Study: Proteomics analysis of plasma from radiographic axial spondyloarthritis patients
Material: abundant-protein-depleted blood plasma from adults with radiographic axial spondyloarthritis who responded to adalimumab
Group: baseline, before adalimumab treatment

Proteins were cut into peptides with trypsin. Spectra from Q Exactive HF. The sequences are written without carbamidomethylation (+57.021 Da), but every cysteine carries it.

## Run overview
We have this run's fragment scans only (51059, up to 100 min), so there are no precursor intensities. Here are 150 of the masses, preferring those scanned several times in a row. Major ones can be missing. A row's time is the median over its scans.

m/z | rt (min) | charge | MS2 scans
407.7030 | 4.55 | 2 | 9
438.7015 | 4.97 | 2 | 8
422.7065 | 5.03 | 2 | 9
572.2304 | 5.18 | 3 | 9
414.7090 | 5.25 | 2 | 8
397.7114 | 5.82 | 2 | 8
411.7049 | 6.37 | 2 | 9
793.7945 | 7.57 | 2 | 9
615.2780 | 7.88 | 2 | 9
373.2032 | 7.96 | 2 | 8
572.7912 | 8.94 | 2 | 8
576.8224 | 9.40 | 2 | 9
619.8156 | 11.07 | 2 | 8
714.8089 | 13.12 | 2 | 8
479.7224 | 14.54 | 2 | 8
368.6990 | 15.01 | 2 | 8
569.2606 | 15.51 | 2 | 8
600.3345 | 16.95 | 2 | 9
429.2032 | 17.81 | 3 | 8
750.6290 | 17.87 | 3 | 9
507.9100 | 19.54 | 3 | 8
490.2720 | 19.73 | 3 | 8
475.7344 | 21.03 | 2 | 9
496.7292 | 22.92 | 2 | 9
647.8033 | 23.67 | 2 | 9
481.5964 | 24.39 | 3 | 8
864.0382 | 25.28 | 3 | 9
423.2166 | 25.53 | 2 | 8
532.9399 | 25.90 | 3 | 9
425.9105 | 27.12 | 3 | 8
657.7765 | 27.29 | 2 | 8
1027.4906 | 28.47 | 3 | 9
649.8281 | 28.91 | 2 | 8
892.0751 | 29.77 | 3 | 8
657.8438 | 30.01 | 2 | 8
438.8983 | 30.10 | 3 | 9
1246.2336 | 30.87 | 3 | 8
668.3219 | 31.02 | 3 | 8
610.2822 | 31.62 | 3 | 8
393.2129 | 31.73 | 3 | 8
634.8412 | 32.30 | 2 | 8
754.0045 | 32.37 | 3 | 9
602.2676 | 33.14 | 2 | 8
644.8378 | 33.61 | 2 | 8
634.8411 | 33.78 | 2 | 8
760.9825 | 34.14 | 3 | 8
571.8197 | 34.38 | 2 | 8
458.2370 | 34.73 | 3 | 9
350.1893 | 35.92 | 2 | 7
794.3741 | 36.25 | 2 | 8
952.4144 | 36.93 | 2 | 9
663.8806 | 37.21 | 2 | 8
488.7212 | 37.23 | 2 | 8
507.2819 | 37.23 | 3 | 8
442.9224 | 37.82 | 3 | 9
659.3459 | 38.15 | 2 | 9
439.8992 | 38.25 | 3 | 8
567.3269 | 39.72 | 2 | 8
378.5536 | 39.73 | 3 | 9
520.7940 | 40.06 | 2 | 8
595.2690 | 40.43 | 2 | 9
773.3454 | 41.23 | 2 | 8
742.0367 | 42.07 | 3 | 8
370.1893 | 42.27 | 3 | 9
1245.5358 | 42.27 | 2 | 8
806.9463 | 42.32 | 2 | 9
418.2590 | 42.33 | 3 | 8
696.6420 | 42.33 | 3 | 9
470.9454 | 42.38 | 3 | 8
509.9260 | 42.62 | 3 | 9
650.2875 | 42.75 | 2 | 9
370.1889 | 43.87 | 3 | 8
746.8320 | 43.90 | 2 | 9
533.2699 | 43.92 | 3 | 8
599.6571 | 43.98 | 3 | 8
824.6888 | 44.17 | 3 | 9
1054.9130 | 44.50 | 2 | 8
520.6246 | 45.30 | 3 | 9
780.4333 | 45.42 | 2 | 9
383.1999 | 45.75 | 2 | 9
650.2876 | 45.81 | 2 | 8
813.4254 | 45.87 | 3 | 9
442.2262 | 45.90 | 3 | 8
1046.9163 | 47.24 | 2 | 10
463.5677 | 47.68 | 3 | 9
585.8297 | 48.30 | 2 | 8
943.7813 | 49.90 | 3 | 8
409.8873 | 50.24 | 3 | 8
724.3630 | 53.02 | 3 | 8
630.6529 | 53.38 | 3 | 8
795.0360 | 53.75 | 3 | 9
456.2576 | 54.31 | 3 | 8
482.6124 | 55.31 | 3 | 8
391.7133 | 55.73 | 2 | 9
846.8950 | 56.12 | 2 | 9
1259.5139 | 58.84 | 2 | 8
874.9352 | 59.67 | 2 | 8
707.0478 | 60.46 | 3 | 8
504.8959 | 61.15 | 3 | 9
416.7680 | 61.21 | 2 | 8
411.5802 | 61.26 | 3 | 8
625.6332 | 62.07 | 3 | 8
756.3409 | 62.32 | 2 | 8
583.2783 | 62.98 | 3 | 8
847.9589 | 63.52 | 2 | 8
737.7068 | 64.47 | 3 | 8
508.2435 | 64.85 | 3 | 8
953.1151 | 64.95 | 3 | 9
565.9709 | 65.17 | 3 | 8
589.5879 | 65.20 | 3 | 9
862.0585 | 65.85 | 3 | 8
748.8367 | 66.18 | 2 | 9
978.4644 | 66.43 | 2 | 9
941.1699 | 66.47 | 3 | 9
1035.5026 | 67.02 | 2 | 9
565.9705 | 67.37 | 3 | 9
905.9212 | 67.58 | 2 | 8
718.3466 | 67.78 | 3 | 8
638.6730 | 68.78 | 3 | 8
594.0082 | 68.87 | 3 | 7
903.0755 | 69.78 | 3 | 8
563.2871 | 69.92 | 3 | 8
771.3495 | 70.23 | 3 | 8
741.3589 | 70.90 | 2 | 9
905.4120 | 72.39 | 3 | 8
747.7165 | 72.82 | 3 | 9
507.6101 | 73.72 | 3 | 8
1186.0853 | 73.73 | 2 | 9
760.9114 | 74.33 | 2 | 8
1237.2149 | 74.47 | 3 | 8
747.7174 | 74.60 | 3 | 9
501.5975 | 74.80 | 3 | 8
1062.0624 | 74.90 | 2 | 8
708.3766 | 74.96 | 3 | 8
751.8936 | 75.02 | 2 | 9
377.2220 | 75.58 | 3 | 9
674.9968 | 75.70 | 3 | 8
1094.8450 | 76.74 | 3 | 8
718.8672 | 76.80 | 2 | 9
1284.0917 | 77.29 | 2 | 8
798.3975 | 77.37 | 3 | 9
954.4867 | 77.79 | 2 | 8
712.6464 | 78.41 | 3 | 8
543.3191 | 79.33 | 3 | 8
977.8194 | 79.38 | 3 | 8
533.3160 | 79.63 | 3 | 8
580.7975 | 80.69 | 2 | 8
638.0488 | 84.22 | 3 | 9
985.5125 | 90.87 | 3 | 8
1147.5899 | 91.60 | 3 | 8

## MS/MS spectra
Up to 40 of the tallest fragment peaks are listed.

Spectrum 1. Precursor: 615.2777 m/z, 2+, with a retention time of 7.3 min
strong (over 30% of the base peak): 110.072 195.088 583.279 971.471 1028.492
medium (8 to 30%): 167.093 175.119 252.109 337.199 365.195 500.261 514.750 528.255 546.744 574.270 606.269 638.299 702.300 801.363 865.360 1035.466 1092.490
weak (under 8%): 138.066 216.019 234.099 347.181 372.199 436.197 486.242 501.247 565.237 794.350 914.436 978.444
Likeliest peptide: HGGLYHENM(+15.99)R
Match confidence: firm
Source protein: Complement factor H (CFH, P08603)
Fragment assignments: {"immonium H": 110.072, "a2+": 167.093, "y1+": 175.119, "b2+": 195.088, "b3-H2O+": 234.099, "b3+": 252.109, "a4+": 337.199, "b4-H2O+": 347.181, "b4+": 365.195, "y3-CH4SO+": 372.199, "y3+": 436.197, "a5+": 500.261, "y9-CH4SO++": 514.750, "b5+": 528.255, "y9++": 546.744, "y4+": 565.237, "prec-CH4SO++": 583.279, "prec-H2O++": 606.269, "y5-CH4SO+": 638.299, "y5+": 702.300, "b7+": 794.350, "y6-CH4SO+": 801.363, "y6+": 865.360, "y8-CH4SO+": 971.471, "y7+": 978.444, "y9-CH4SO+": 1028.492, "y8+": 1035.466, "y9+": 1092.490}

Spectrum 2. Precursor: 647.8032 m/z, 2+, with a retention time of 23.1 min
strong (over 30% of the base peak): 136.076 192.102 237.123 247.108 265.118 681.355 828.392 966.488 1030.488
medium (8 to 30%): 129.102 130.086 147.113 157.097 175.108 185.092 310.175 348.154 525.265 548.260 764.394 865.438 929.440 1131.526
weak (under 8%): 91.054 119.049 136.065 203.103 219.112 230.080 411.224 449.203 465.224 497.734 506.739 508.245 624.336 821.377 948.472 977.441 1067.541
Likeliest peptide: YTTTM(+15.99)GVNTYK
Match confidence: firm
Source protein: Complement C1r subcomponent (C1R, P00736)
Fragment assignments: {"y1-H2O+": 129.102, "y1-NH3+": 130.086, "immonium Y": 136.076, "y1+": 147.113, "internal GV": 157.097, "internal TT-CO": 175.108, "internal TT-H2O": 185.092, "internal TT": 203.103, "a2+": 237.123, "b2-H2O+": 247.108, "b2+": 265.118, "y2+": 310.175, "b3-H2O+": 348.154, "y3+": 411.224, "b4-H2O+": 449.203, "y8++": 465.224, "y9-H2O++": 506.739, "y4-NH3+": 508.245, "y4+": 525.265, "y5+": 624.336, "y6+": 681.355, "y7-CH4SO+": 764.394, "y7+": 828.392, "y8-CH4SO+": 865.438, "y8+": 929.440, "y9-CH4SO+": 966.488, "y9+": 1030.488, "y10-CH4SO+": 1067.541, "y10+": 1131.526}

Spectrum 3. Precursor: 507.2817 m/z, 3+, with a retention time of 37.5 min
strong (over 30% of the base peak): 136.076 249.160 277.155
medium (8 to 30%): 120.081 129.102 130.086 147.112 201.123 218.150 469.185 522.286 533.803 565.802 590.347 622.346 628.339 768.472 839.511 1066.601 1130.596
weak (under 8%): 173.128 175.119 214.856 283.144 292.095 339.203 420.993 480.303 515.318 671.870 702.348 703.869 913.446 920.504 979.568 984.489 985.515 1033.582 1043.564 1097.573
Likeliest peptide: IYISGM(+15.99)APRPSLAK
Match confidence: firm
Source protein: Vitronectin (VTN, P04004)
Fragment assignments: {"y1-H2O+": 129.102, "y1-NH3+": 130.086, "immonium Y": 136.076, "y1+": 147.112, "y2-NH3+": 201.123, "y2+": 218.150, "a2+": 249.160, "b2+": 277.155, "internal SGM(+15.99)": 292.095, "y5+": 515.318, "y10++": 522.286, "y11-CH4SO++": 533.803, "y11++": 565.802, "y12-CH4SO++": 590.347, "y12++": 622.346, "y13++": 703.869, "y7+": 768.472, "y8+": 839.511, "y10-CH4SO+": 979.568, "y10+": 1043.564, "y11-CH4SO+": 1066.601, "y11+": 1130.596}

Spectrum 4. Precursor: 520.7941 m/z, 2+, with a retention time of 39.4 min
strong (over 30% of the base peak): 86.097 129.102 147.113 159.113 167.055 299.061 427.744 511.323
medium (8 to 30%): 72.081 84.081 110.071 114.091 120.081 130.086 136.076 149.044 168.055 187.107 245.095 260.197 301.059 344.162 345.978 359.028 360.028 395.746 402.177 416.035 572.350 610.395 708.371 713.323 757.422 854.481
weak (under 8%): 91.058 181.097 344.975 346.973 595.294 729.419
Likeliest peptide: SVPM(+15.99)VPPGIK
Match confidence: firm
Source protein: Lumican (LUM, P51884)
Fragment assignments: {"immonium V": 72.081, "immonium K-NH3": 84.081, "immonium L/I": 86.097, "y1-H2O+": 129.102, "y1-NH3+": 130.086, "y1+": 147.113, "a2+": 159.113, "b2+": 187.107, "internal PM(+15.99)": 245.095, "y2+": 260.197, "internal VPM(+15.99)": 344.162, "y8-CH4SO++": 395.746, "y8++": 427.744, "y5+": 511.323, "internal PM(+15.99)VPPG": 595.294, "y6+": 610.395, "y7+": 757.422, "y8+": 854.481}

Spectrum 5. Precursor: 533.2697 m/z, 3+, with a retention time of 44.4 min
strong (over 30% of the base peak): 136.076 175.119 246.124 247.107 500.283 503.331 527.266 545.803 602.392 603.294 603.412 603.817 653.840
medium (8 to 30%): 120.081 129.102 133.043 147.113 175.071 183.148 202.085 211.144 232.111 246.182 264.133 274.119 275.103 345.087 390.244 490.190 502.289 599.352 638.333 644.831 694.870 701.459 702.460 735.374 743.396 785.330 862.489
Likeliest peptide: QYTDSTFRVPVER
Match confidence: firm
Source protein: Ceruloplasmin (CP, P00450)
Fragment assignments: {"immonium F": 120.081, "immonium Y": 136.076, "y1+": 175.119, "a2+": 264.133, "b2-H2O+": 274.119, "b2-NH3+": 275.103, "b4-H2O+": 490.190, "y4+": 500.283, "y8++": 502.289, "prec-H2O+++": 527.266, "y9++": 545.803, "y5+": 599.352, "y11-H2O++": 644.831, "y11++": 653.840, "y12++": 735.374}

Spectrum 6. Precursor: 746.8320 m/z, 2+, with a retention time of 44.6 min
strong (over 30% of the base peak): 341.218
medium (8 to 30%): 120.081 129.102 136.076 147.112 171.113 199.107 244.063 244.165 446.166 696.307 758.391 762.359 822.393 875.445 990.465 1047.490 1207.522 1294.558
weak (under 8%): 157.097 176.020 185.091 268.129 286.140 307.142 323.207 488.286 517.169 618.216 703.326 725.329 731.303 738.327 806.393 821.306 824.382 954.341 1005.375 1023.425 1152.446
Likeliest peptide: TPSCGDICNFPPK
Match confidence: firm
Source protein: C4b-binding protein alpha chain (C4BPA, P04003)
Fragment assignments: {"immonium F": 120.081, "y1-H2O+": 129.102, "y1+": 147.112, "internal PS-CO": 157.097, "a2+": 171.113, "internal PS": 185.091, "b2+": 199.107, "y2+": 244.165, "b3-H2O+": 268.129, "b3+": 286.140, "y3-H2O+": 323.207, "y3+": 341.218, "b4+": 446.166, "y4+": 488.286, "internal PSCGD": 517.169, "b6+": 618.216, "y12++": 696.307, "b7+": 731.303, "y6+": 762.359, "y7+": 875.445, "y8+": 990.465, "b9+": 1005.375, "y9+": 1047.490, "b10+": 1152.446, "y10+": 1207.522, "y11+": 1294.558}

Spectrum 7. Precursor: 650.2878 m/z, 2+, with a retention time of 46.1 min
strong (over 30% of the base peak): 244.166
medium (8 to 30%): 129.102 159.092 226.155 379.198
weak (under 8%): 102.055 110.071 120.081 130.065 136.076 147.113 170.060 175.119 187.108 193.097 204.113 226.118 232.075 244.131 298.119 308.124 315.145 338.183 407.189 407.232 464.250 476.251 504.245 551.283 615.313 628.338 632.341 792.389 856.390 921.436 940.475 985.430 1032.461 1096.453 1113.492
Likeliest peptide: WQEEM(+15.99)ELYR
Match confidence: good
Source protein: Apolipoprotein A-I (APOA1, P02647)
Fragment assignments: {"immonium E": 102.055, "immonium Y": 136.076, "immonium W": 159.092, "y1+": 175.119, "b2-NH3+": 298.119, "b2+": 315.145, "y2+": 338.183, "y6-CH4SO+": 792.389, "y6+": 856.390, "y7-CH4SO+": 921.436, "y7+": 985.430, "y8-NH3+": 1096.453, "y8+": 1113.492}

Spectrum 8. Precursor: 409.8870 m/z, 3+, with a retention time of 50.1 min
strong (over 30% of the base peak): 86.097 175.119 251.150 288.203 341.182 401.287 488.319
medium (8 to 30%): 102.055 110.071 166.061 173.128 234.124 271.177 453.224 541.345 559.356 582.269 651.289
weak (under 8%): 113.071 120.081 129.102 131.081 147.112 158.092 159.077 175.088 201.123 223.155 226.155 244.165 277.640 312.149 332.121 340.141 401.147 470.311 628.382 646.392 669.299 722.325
Likeliest peptide: IHW(+15.99)ESASLLR
Match confidence: good
Source protein: Complement C3 (C3, P01024)
Fragment assignments: {"immonium L/I": 86.097, "immonium E": 102.055, "immonium H": 110.071, "internal SA-CO": 131.081, "y1-NH3+": 158.092, "internal SA": 159.077, "internal SL-CO": 173.128, "y1+": 175.119, "internal SL": 201.123, "a2+": 223.155, "b2+": 251.150, "y2-NH3+": 271.177, "y2+": 288.203, "internal W(+15.99)E": 332.121, "internal HW(+15.99)": 340.141, "y3+": 401.287, "b3+": 453.224, "y4-H2O+": 470.311, "y4+": 488.319, "y5-H2O+": 541.345, "y5+": 559.356, "b4+": 582.269, "y6-H2O+": 628.382, "y6+": 646.392, "b5-H2O+": 651.289, "b5+": 669.299, "b6-H2O+": 722.325}

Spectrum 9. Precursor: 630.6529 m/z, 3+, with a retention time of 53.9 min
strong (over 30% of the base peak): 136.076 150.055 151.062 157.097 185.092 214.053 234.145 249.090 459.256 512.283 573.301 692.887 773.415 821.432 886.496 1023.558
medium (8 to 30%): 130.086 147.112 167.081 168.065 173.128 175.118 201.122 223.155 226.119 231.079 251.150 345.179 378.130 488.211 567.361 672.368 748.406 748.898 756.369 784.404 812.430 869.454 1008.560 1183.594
Likeliest peptide: TM(+15.99)EQFTIHLTVNPQSK
Match confidence: firm
Source protein: Inter-alpha-trypsin inhibitor heavy chain H1 (ITIH1, P19827)
Fragment assignments: {"y1-NH3+": 130.086, "y1+": 147.112, "internal TV-CO": 173.128, "b2-CH4SO+": 185.092, "internal TV": 201.122, "internal IH-CO": 223.155, "internal PQ": 226.119, "b2-H2O+": 231.079, "y2+": 234.145, "b2+": 249.090, "internal IH": 251.150, "y3-NH3+": 345.179, "b3+": 378.130, "y4+": 459.256, "y9++": 512.283, "y5+": 573.301, "y6+": 672.368, "y12++": 692.887, "y13-NH3++": 748.406, "b13-NH3++": 756.369, "y7+": 773.415, "y14-H2O++": 812.430, "y14++": 821.432, "y8+": 886.496, "y9+": 1023.558}

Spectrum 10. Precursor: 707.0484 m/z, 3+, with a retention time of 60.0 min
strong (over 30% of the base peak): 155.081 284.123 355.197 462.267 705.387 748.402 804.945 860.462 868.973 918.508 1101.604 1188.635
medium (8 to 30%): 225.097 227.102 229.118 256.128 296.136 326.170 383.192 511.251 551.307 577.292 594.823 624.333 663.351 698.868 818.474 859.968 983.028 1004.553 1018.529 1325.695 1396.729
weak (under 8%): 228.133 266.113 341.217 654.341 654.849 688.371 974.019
Likeliest peptide: GPEVQLVAHSPWLKDSLSR
Match confidence: firm
Source protein: Complement C4-A (C4A, P0C0L4) (or a close relative)
Fragment assignments: {"b2+": 155.081, "internal HS": 225.097, "internal PE": 227.102, "internal VQ": 228.133, "internal EV": 229.118, "a3+": 256.128, "b3-H2O+": 266.113, "b3+": 284.123, "internal AHS": 296.136, "internal PEV": 326.170, "internal VQL": 341.217, "a4+": 355.197, "b4+": 383.192, "y4+": 462.267, "b5+": 511.251, "y9++": 551.307, "y5+": 577.292, "y10++": 594.823, "b6+": 624.333, "y11-H2O++": 654.341, "y11-H2O++ M+1": 654.849, "y11++": 663.351, "y12++": 698.868, "y6+": 705.387, "y13++": 748.402, "y14++": 804.945, "y7+": 818.474, "y15-H2O++": 859.968, "y15-NH3++": 860.462, "y15++": 868.973, "y16++": 918.508, "y17-H2O++": 974.019, "y17++": 983.028, "y8+": 1004.553, "b10+": 1018.529, "y9+": 1101.604, "y10+": 1188.635, "y11+": 1325.695, "y12+": 1396.729}

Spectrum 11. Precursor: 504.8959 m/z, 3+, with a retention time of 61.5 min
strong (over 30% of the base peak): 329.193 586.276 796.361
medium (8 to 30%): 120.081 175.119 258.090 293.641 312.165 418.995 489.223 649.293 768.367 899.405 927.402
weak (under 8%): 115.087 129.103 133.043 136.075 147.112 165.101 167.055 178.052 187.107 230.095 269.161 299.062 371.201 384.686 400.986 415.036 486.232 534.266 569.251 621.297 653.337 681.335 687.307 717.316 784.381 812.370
Likeliest peptide: DVRDYFMPCPGR
Match confidence: firm
Source protein: Hemopexin (HPX, P02790)
Fragment assignments: {"immonium F": 120.081, "immonium C(cam)": 133.043, "immonium Y": 136.075, "y3++": 165.101, "y1+": 175.119, "a2+": 187.107, "internal PC-CO": 230.095, "internal PC": 258.090, "y5++": 293.641, "y3-NH3+": 312.165, "y3+": 329.193, "b3+": 371.201, "b4+": 486.232, "y4+": 489.223, "internal VRDY": 534.266, "y5-NH3+": 569.251, "y5+": 586.276, "a5+": 621.297, "b5+": 649.293, "y6+": 717.316, "a6+": 768.367, "b6+": 796.361, "a7+": 899.405, "b7+": 927.402}

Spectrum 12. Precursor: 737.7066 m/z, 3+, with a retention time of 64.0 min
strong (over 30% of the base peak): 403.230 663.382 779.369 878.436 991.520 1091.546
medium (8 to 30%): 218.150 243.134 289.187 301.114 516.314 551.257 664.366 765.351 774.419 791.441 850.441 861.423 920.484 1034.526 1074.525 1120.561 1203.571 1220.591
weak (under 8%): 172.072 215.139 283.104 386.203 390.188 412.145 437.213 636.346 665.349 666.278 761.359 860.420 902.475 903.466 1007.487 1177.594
Likeliest peptide: LGEHNIDVLEGNEQFINAAK
Match confidence: firm
Source protein: Trypsin (P00761, Sus scrofa), a common contaminant
Fragment assignments: {"internal GN": 172.072, "internal LE-CO": 215.139, "y2+": 218.150, "internal LE": 243.134, "internal EGN-H2O": 283.104, "y3+": 289.187, "internal EGN": 301.114, "y4-NH3+": 386.203, "b7++": 390.188, "y4+": 403.230, "b4+": 437.213, "y5+": 516.314, "b5+": 551.257, "y6+": 663.382, "b7-H2O+": 761.359, "y7-NH3+": 774.419, "b7+": 779.369, "y7+": 791.441, "a8+": 850.441, "b8-H2O+": 860.420, "b8+": 878.436, "y8-H2O+": 902.475, "y8+": 920.484, "b9+": 991.520, "y9+": 1034.526, "y10-NH3+": 1074.525, "y10+": 1091.546, "b10+": 1120.561, "b11+": 1177.594, "y11-NH3+": 1203.571, "y11+": 1220.591}

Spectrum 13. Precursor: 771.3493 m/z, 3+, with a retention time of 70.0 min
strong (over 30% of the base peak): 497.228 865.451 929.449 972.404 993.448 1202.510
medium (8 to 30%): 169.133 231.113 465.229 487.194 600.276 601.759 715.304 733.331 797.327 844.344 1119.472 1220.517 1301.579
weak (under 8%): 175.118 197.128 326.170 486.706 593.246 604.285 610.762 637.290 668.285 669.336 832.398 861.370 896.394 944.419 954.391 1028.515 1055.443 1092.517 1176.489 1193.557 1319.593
Likeliest peptide: DSFHLDEQFTVPVEM(+15.99)M(+15.99)QAR
Match confidence: firm
Source protein: Alpha-2-antiplasmin (SERPINF2, P08697)
Fragment assignments: {"internal VP-CO": 169.133, "y1+": 175.118, "internal VP": 197.128, "internal PVE": 326.170, "y8-CH4SO++": 465.229, "b8++": 486.706, "b4+": 487.194, "y8++": 497.228, "b5+": 600.276, "b10-H2O++": 601.759, "y5-CH4SO+": 604.285, "b10++": 610.762, "y5+": 668.285, "b6+": 715.304, "y6-CH4SO+": 733.331, "y6+": 797.327, "y7-CH4SO+": 832.398, "b7+": 844.344, "y7+": 896.394, "y8-CH4SO+": 929.449, "b8-H2O+": 954.391, "b8+": 972.404, "y8+": 993.448, "y9-CH4SO+": 1028.515, "y9+": 1092.517, "b9+": 1119.472, "y10+": 1193.557, "b10-H2O+": 1202.510, "b10+": 1220.517, "b11-H2O+": 1301.579, "b11+": 1319.593}

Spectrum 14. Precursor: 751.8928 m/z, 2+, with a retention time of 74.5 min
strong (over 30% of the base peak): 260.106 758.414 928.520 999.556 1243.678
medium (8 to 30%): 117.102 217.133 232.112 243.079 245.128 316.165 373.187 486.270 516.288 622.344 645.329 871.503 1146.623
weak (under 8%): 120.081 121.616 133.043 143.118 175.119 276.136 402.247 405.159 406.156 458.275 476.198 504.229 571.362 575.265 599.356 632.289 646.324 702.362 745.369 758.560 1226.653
Likeliest peptide: VCPFAGILENGAVR
Match confidence: firm
Source protein: Beta-2-glycoprotein 1 (APOH, P02749)
Fragment assignments: {"immonium F": 120.081, "immonium C(cam)": 133.043, "y1+": 175.119, "internal PF-CO": 217.133, "a2+": 232.112, "internal PF": 245.128, "b2+": 260.106, "internal FAG": 276.136, "internal PFA": 316.165, "internal PFAG": 373.187, "y4+": 402.247, "internal CPF": 405.159, "internal CPFA": 476.198, "internal PFAGI": 486.270, "b4+": 504.229, "y5+": 516.288, "b5+": 575.265, "internal PFAGIL": 599.356, "y12++": 622.344, "b6+": 632.289, "y6+": 645.329, "y13++": 702.362, "b7+": 745.369, "y7+": 758.414, "y8+": 871.503, "y9+": 928.520, "y10+": 999.556, "y11+": 1146.623, "y12-NH3+": 1226.653, "y12+": 1243.678}

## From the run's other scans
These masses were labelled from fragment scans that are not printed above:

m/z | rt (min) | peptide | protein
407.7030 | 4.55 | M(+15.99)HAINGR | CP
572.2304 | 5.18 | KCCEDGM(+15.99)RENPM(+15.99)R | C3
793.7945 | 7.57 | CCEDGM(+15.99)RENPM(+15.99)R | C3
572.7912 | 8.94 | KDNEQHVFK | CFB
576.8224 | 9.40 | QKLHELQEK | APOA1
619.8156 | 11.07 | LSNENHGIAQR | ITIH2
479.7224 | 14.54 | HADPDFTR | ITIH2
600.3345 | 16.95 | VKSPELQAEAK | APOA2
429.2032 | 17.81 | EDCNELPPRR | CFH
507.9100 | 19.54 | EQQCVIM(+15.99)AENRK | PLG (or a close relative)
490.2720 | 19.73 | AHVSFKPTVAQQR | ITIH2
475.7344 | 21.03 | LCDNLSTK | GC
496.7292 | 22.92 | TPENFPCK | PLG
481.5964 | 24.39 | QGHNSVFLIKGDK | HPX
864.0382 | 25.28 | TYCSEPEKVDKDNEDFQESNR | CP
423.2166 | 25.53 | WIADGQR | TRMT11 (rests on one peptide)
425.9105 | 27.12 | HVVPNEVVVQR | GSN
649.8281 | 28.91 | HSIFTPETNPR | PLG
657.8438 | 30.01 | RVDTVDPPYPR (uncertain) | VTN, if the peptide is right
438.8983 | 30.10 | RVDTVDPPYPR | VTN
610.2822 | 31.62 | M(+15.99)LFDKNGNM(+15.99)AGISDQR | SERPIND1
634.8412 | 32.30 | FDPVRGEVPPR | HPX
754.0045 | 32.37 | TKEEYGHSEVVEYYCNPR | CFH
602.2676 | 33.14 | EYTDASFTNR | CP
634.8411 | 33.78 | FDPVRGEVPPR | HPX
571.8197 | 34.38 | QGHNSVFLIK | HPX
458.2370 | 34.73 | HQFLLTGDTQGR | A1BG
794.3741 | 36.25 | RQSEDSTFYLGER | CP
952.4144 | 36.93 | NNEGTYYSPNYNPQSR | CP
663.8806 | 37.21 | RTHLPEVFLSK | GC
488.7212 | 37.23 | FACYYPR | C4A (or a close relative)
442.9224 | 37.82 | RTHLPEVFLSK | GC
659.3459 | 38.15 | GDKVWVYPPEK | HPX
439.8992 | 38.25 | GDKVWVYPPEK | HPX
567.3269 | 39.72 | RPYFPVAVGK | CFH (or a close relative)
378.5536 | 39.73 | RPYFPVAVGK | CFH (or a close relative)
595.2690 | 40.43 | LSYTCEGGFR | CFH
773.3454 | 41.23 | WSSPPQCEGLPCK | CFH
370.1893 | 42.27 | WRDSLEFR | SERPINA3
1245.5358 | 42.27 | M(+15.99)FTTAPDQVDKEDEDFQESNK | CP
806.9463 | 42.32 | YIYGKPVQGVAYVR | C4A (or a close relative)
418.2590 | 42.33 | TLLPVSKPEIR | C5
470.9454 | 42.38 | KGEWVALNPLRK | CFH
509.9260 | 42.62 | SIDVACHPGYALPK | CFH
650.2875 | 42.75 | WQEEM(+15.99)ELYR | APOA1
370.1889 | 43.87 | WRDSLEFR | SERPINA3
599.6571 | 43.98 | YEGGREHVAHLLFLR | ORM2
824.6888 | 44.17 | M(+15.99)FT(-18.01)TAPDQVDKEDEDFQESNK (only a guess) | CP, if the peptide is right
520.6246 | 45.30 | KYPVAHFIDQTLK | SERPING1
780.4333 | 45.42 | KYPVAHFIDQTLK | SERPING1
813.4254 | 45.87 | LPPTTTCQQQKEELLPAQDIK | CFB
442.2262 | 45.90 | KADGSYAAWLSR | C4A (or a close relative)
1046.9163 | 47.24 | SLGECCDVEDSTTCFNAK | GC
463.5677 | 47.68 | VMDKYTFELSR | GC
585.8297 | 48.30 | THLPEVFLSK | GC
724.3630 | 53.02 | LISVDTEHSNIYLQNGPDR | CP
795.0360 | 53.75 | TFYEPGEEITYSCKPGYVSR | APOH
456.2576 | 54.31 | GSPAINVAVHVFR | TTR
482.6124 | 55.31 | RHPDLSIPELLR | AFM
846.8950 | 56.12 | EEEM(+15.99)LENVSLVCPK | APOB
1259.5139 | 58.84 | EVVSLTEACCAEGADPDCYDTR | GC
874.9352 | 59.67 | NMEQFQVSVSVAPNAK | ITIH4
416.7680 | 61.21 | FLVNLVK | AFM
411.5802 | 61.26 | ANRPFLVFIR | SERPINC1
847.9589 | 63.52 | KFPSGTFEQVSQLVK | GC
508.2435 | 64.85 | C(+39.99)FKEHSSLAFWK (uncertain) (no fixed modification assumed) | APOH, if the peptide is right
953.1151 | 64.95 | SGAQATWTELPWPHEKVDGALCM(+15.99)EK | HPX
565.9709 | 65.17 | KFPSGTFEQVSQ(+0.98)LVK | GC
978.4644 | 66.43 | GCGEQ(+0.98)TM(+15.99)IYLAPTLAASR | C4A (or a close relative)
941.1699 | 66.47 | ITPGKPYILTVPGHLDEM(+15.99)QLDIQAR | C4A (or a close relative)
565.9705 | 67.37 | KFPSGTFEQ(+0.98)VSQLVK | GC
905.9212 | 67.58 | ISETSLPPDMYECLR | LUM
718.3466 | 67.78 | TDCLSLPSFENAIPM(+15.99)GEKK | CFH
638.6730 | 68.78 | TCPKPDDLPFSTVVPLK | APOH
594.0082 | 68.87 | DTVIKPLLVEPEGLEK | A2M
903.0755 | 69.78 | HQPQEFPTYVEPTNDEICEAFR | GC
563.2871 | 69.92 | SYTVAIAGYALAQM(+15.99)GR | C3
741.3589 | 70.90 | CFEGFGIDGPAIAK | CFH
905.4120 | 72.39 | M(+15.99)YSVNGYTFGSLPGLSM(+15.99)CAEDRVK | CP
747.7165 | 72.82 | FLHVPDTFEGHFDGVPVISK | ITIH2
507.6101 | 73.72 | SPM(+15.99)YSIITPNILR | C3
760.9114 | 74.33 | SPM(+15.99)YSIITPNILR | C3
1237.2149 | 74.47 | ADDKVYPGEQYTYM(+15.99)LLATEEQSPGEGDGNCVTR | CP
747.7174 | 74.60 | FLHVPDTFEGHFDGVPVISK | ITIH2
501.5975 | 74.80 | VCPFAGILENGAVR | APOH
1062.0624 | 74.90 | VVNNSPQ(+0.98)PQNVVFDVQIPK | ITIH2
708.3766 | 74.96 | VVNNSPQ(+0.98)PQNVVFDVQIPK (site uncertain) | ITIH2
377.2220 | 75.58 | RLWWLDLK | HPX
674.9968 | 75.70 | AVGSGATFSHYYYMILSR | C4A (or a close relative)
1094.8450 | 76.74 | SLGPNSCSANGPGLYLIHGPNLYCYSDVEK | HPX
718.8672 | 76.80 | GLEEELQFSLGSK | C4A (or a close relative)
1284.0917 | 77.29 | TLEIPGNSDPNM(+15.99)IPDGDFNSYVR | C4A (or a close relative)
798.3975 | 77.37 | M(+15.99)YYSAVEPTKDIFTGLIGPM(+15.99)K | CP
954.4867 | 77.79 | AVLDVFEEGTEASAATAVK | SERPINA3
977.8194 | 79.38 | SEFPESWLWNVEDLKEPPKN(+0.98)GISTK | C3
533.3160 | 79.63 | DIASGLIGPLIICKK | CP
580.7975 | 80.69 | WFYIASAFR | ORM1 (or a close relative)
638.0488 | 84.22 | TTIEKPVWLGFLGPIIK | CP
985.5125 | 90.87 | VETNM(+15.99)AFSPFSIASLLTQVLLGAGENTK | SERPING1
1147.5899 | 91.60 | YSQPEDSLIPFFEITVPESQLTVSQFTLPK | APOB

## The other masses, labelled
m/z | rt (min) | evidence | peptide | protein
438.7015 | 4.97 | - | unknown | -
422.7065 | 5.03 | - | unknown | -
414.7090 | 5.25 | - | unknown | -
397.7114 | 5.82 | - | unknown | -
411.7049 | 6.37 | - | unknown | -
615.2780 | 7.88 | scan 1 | HGGLYHENM(+15.99)R | CFH
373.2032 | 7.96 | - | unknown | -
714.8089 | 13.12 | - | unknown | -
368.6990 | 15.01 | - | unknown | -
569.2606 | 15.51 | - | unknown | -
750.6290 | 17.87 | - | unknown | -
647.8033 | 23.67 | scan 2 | YTTTM(+15.99)GVNTYK | C1R
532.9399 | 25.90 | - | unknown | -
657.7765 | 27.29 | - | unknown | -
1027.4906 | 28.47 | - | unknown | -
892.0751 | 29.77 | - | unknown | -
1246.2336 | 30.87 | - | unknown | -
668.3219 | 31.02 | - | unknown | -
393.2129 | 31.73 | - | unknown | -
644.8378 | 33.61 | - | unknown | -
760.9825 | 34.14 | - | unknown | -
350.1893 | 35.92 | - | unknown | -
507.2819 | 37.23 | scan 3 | IYISGM(+15.99)APRPSLAK | VTN
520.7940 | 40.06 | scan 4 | SVPM(+15.99)VPPGIK | LUM
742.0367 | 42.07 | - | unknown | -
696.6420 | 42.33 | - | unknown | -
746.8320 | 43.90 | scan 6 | TPSCGDICNFPPK | C4BPA
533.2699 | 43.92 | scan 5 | QYTDSTFRVPVER | CP
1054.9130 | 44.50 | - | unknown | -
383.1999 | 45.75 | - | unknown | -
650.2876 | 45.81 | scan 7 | WQEEM(+15.99)ELYR | APOA1
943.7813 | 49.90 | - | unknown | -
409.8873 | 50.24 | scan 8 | IHW(+15.99)ESASLLR | C3
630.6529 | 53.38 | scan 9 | TM(+15.99)EQFTIHLTVNPQSK | ITIH1
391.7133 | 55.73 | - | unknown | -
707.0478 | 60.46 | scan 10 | GPEVQLVAHSPWLKDSLSR | C4A (or a close relative)
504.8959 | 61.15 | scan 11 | DVRDYFMPCPGR | HPX
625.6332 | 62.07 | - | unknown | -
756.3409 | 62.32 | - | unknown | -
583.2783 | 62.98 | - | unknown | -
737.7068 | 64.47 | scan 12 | LGEHNIDVLEGNEQFINAAK | Trypsin (P00761) of Sus scrofa, a contaminant
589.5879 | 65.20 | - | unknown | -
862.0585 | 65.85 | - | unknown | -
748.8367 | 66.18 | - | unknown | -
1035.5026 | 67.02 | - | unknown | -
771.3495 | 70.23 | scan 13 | DSFHLDEQFTVPVEM(+15.99)M(+15.99)QAR | SERPINF2
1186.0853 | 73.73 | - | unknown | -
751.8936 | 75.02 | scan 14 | VCPFAGILENGAVR | APOH
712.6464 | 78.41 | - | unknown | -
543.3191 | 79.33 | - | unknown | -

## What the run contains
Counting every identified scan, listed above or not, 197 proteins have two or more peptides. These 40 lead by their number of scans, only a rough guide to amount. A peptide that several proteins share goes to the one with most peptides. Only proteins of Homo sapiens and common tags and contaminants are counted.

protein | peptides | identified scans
Complement C3 (C3, P01024) | 240 | 1353
Complement C4-A (C4A, P0C0L4) | 151 | 1317
Complement factor H (CFH, P08603) | 113 | 1154
Alpha-2-macroglobulin (A2M, P01023) | 204 | 1043
Hemopexin (HPX, P02790) | 62 | 995
Apolipoprotein B-100 (APOB, P04114) | 256 | 774
Ceruloplasmin (CP, P00450) | 111 | 744
Vitamin D-binding protein (GC, P02774) | 66 | 631
Inter-alpha-trypsin inhibitor heavy chain H2 (ITIH2, P19823) | 54 | 448
Plasminogen (PLG, P00747) | 79 | 445
Apolipoprotein A-I (APOA1, P02647) | 52 | 433
Inter-alpha-trypsin inhibitor heavy chain H4 (ITIH4, Q14624) | 63 | 417
Complement factor B (CFB, P00751) | 65 | 400
Plasma protease C1 inhibitor (SERPING1, P05155) | 34 | 368
Inter-alpha-trypsin inhibitor heavy chain H1 (ITIH1, P19827) | 52 | 350
Complement C5 (C5, P01031) | 95 | 332
Alpha-1-antichymotrypsin (SERPINA3, P01011) | 30 | 285
Antithrombin-III (SERPINC1, P01008) | 40 | 267
Beta-2-glycoprotein 1 (APOH, P02749) | 31 | 237
Afamin (AFM, P43652) | 55 | 206
Fibronectin (FN1, P02751) | 79 | 194
Kininogen-1 (KNG1, P01042) | 39 | 189
Gelsolin (GSN, P06396) | 45 | 178
Complement component C9 (C9, P02748) | 47 | 170
Vitronectin (VTN, P04004) | 24 | 161
Prothrombin (F2, P00734) | 35 | 152
Complement C1s subcomponent (C1S, P09871) | 39 | 149
Complement component C7 (C7, P10643) | 46 | 147
Complement C1r subcomponent (C1R, P00736) | 45 | 147
Histidine-rich glycoprotein (HRG, P04196) | 31 | 145
Complement component C6 (C6, P13671) | 50 | 138
Alpha-1B-glycoprotein (A1BG, P04217) | 26 | 133
Heparin cofactor 2 (SERPIND1, P05546) | 31 | 118
Complement component C8 beta chain (C8B, P07358) | 37 | 116
Plasma kallikrein (KLKB1, P03952) | 40 | 112
Protein AMBP (AMBP, P02760) | 20 | 102
Apolipoprotein A-IV (APOA4, P06727) | 38 | 98
Inter-alpha-trypsin inhibitor heavy chain H3 (ITIH3, Q06033) | 30 | 95
C4b-binding protein alpha chain (C4BPA, P04003) | 30 | 95
Apolipoprotein E (APOE, P02649) | 28 | 94

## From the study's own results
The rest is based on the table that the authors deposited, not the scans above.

## Proteins in abundant-protein-depleted blood plasma from people with radiographic axial spondyloarthritis, before adalimumab, in later responders

Blood was taken from adults with radiographic axial spondyloarthritis just before they started adalimumab, an antibody that neutralizes the inflammatory cytokine TNF. These patients later met response criteria at week 14. Before analysis, an affinity cartridge removed six very abundant blood proteins (albumin, IgG, IgA, transferrin, haptoglobin and alpha-1-antitrypsin) so that less abundant ones could be seen.

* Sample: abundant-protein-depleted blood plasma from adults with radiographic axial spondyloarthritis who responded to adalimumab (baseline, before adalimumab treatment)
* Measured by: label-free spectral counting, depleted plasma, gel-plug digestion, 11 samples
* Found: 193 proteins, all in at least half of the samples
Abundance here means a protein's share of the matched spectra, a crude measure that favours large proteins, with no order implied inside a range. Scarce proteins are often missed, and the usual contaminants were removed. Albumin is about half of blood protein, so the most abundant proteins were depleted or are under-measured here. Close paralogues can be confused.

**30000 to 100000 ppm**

* A2M
* APOB
* C3
* C4A
* CFH
* CP
* GC
* HPX

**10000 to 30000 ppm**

* AFM
* APOA1
* APOH
* C5
* C9
* CFB
* FN1
* ITIH1
* ITIH2
* ITIH4
* KNG1
* PLG
* SERPINA3
* SERPINC1
* SERPIND1
* SERPING1

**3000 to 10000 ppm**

* A1BG
* AGT
* AMBP
* APOA4
* APOE
* AZGP1
* C1R
* C1S
* C2
* C4BPA
* C6
* C7
* C8A
* C8B
* CFI
* CLU
* F12
* F13B
* F2
* GSN
* HP
* HRG
* ITIH3
* KLKB1
* LRG1
* ORM1
* PZP
* RBP4
* SERPINF2
* TF
* THBS1
* TTR
* VTN

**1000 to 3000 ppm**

* ACTB
* AHSG
* APCS
* APOA2
* APOD
* ATRN
* C1QB
* C1QC
* C4B
* CFHR1
* CPB2
* CPN1
* CPN2
* CRP
* F5
* F9
* FBLN1
* FCN3
* GPLD1
* HABP2
* IGFALS
* IGHG3
* IGHM
* LGALS3BP
* LPA
* LUM
* ORM2
* PGLYRP2
* PON1
* PROS1
* SERPINA10
* SERPINA4
* SERPINA7
* SERPINF1
* VWF

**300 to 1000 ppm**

* ADIPOQ
* ALB
* APOC3
* APOL1
* APOM
* BCHE
* BTD
* C1QA
* C1RL
* C8G
* CD14
* CD5L
* CFHR5
* CFP
* CLEC3B
* CNDP1
* COMP
* CRTAC1
* DBH
* ECM1
* F10
* F11
* FCGBP
* FETUB
* FGA
* GP1BA
* GPX3
* HGFAC
* LBP
* LCAT
* LTF
* MASP1
* MST1
* PCYOX1
* PF4
* PON3
* PPBP
* PRG4
* QSOX1
* SAA1
* SAA4
* SELENOP
* SERPINA5
* SERPINA6
* SHBG
* SPARC
* TGFBI

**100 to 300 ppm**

* AHCTF1
* ANPEP
* APMAP
* APOC1
* APOC2
* CAT
* CFHR2
* CHL1
* CRISP3
* DSP
* EFEMP1
* FGG
* GGH
* GP5
* HBB
* HPR
* HSPA5
* HSPG2
* IGFBP3
* IGHA1
* IGLC2
* JUP
* LYVE1
* LYZ
* MAN1A1
* MASP2
* MBL2
* PEPD
* PI16
* PLTP
* PROC
* PROZ
* RARRES2
* VASN

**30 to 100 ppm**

* ALDOA
* APOC4
* CD44
* CETP
* CFD
* EZR
* F7
* H2AC4
* H6PD
* HBA1
* LCP1
* MINPP1
* MMP9
* PCLO
* PCOLCE
* PCSK9
* PDZD7
* S100A8
* TTN
* VNN1

Complement components (C4A, C3, factor H and C5), hemopexin, ceruloplasmin, apolipoprotein B-100 and the inter-alpha-trypsin inhibitor heavy chains lead the list, as expected for plasma once the dominant proteins are removed. Values are each protein's share of all spectra counted in the sample, not absolute amounts. Albumin and serotransferrin rank low only because the depletion column takes them out. Their residual levels say nothing about their true concentration in blood.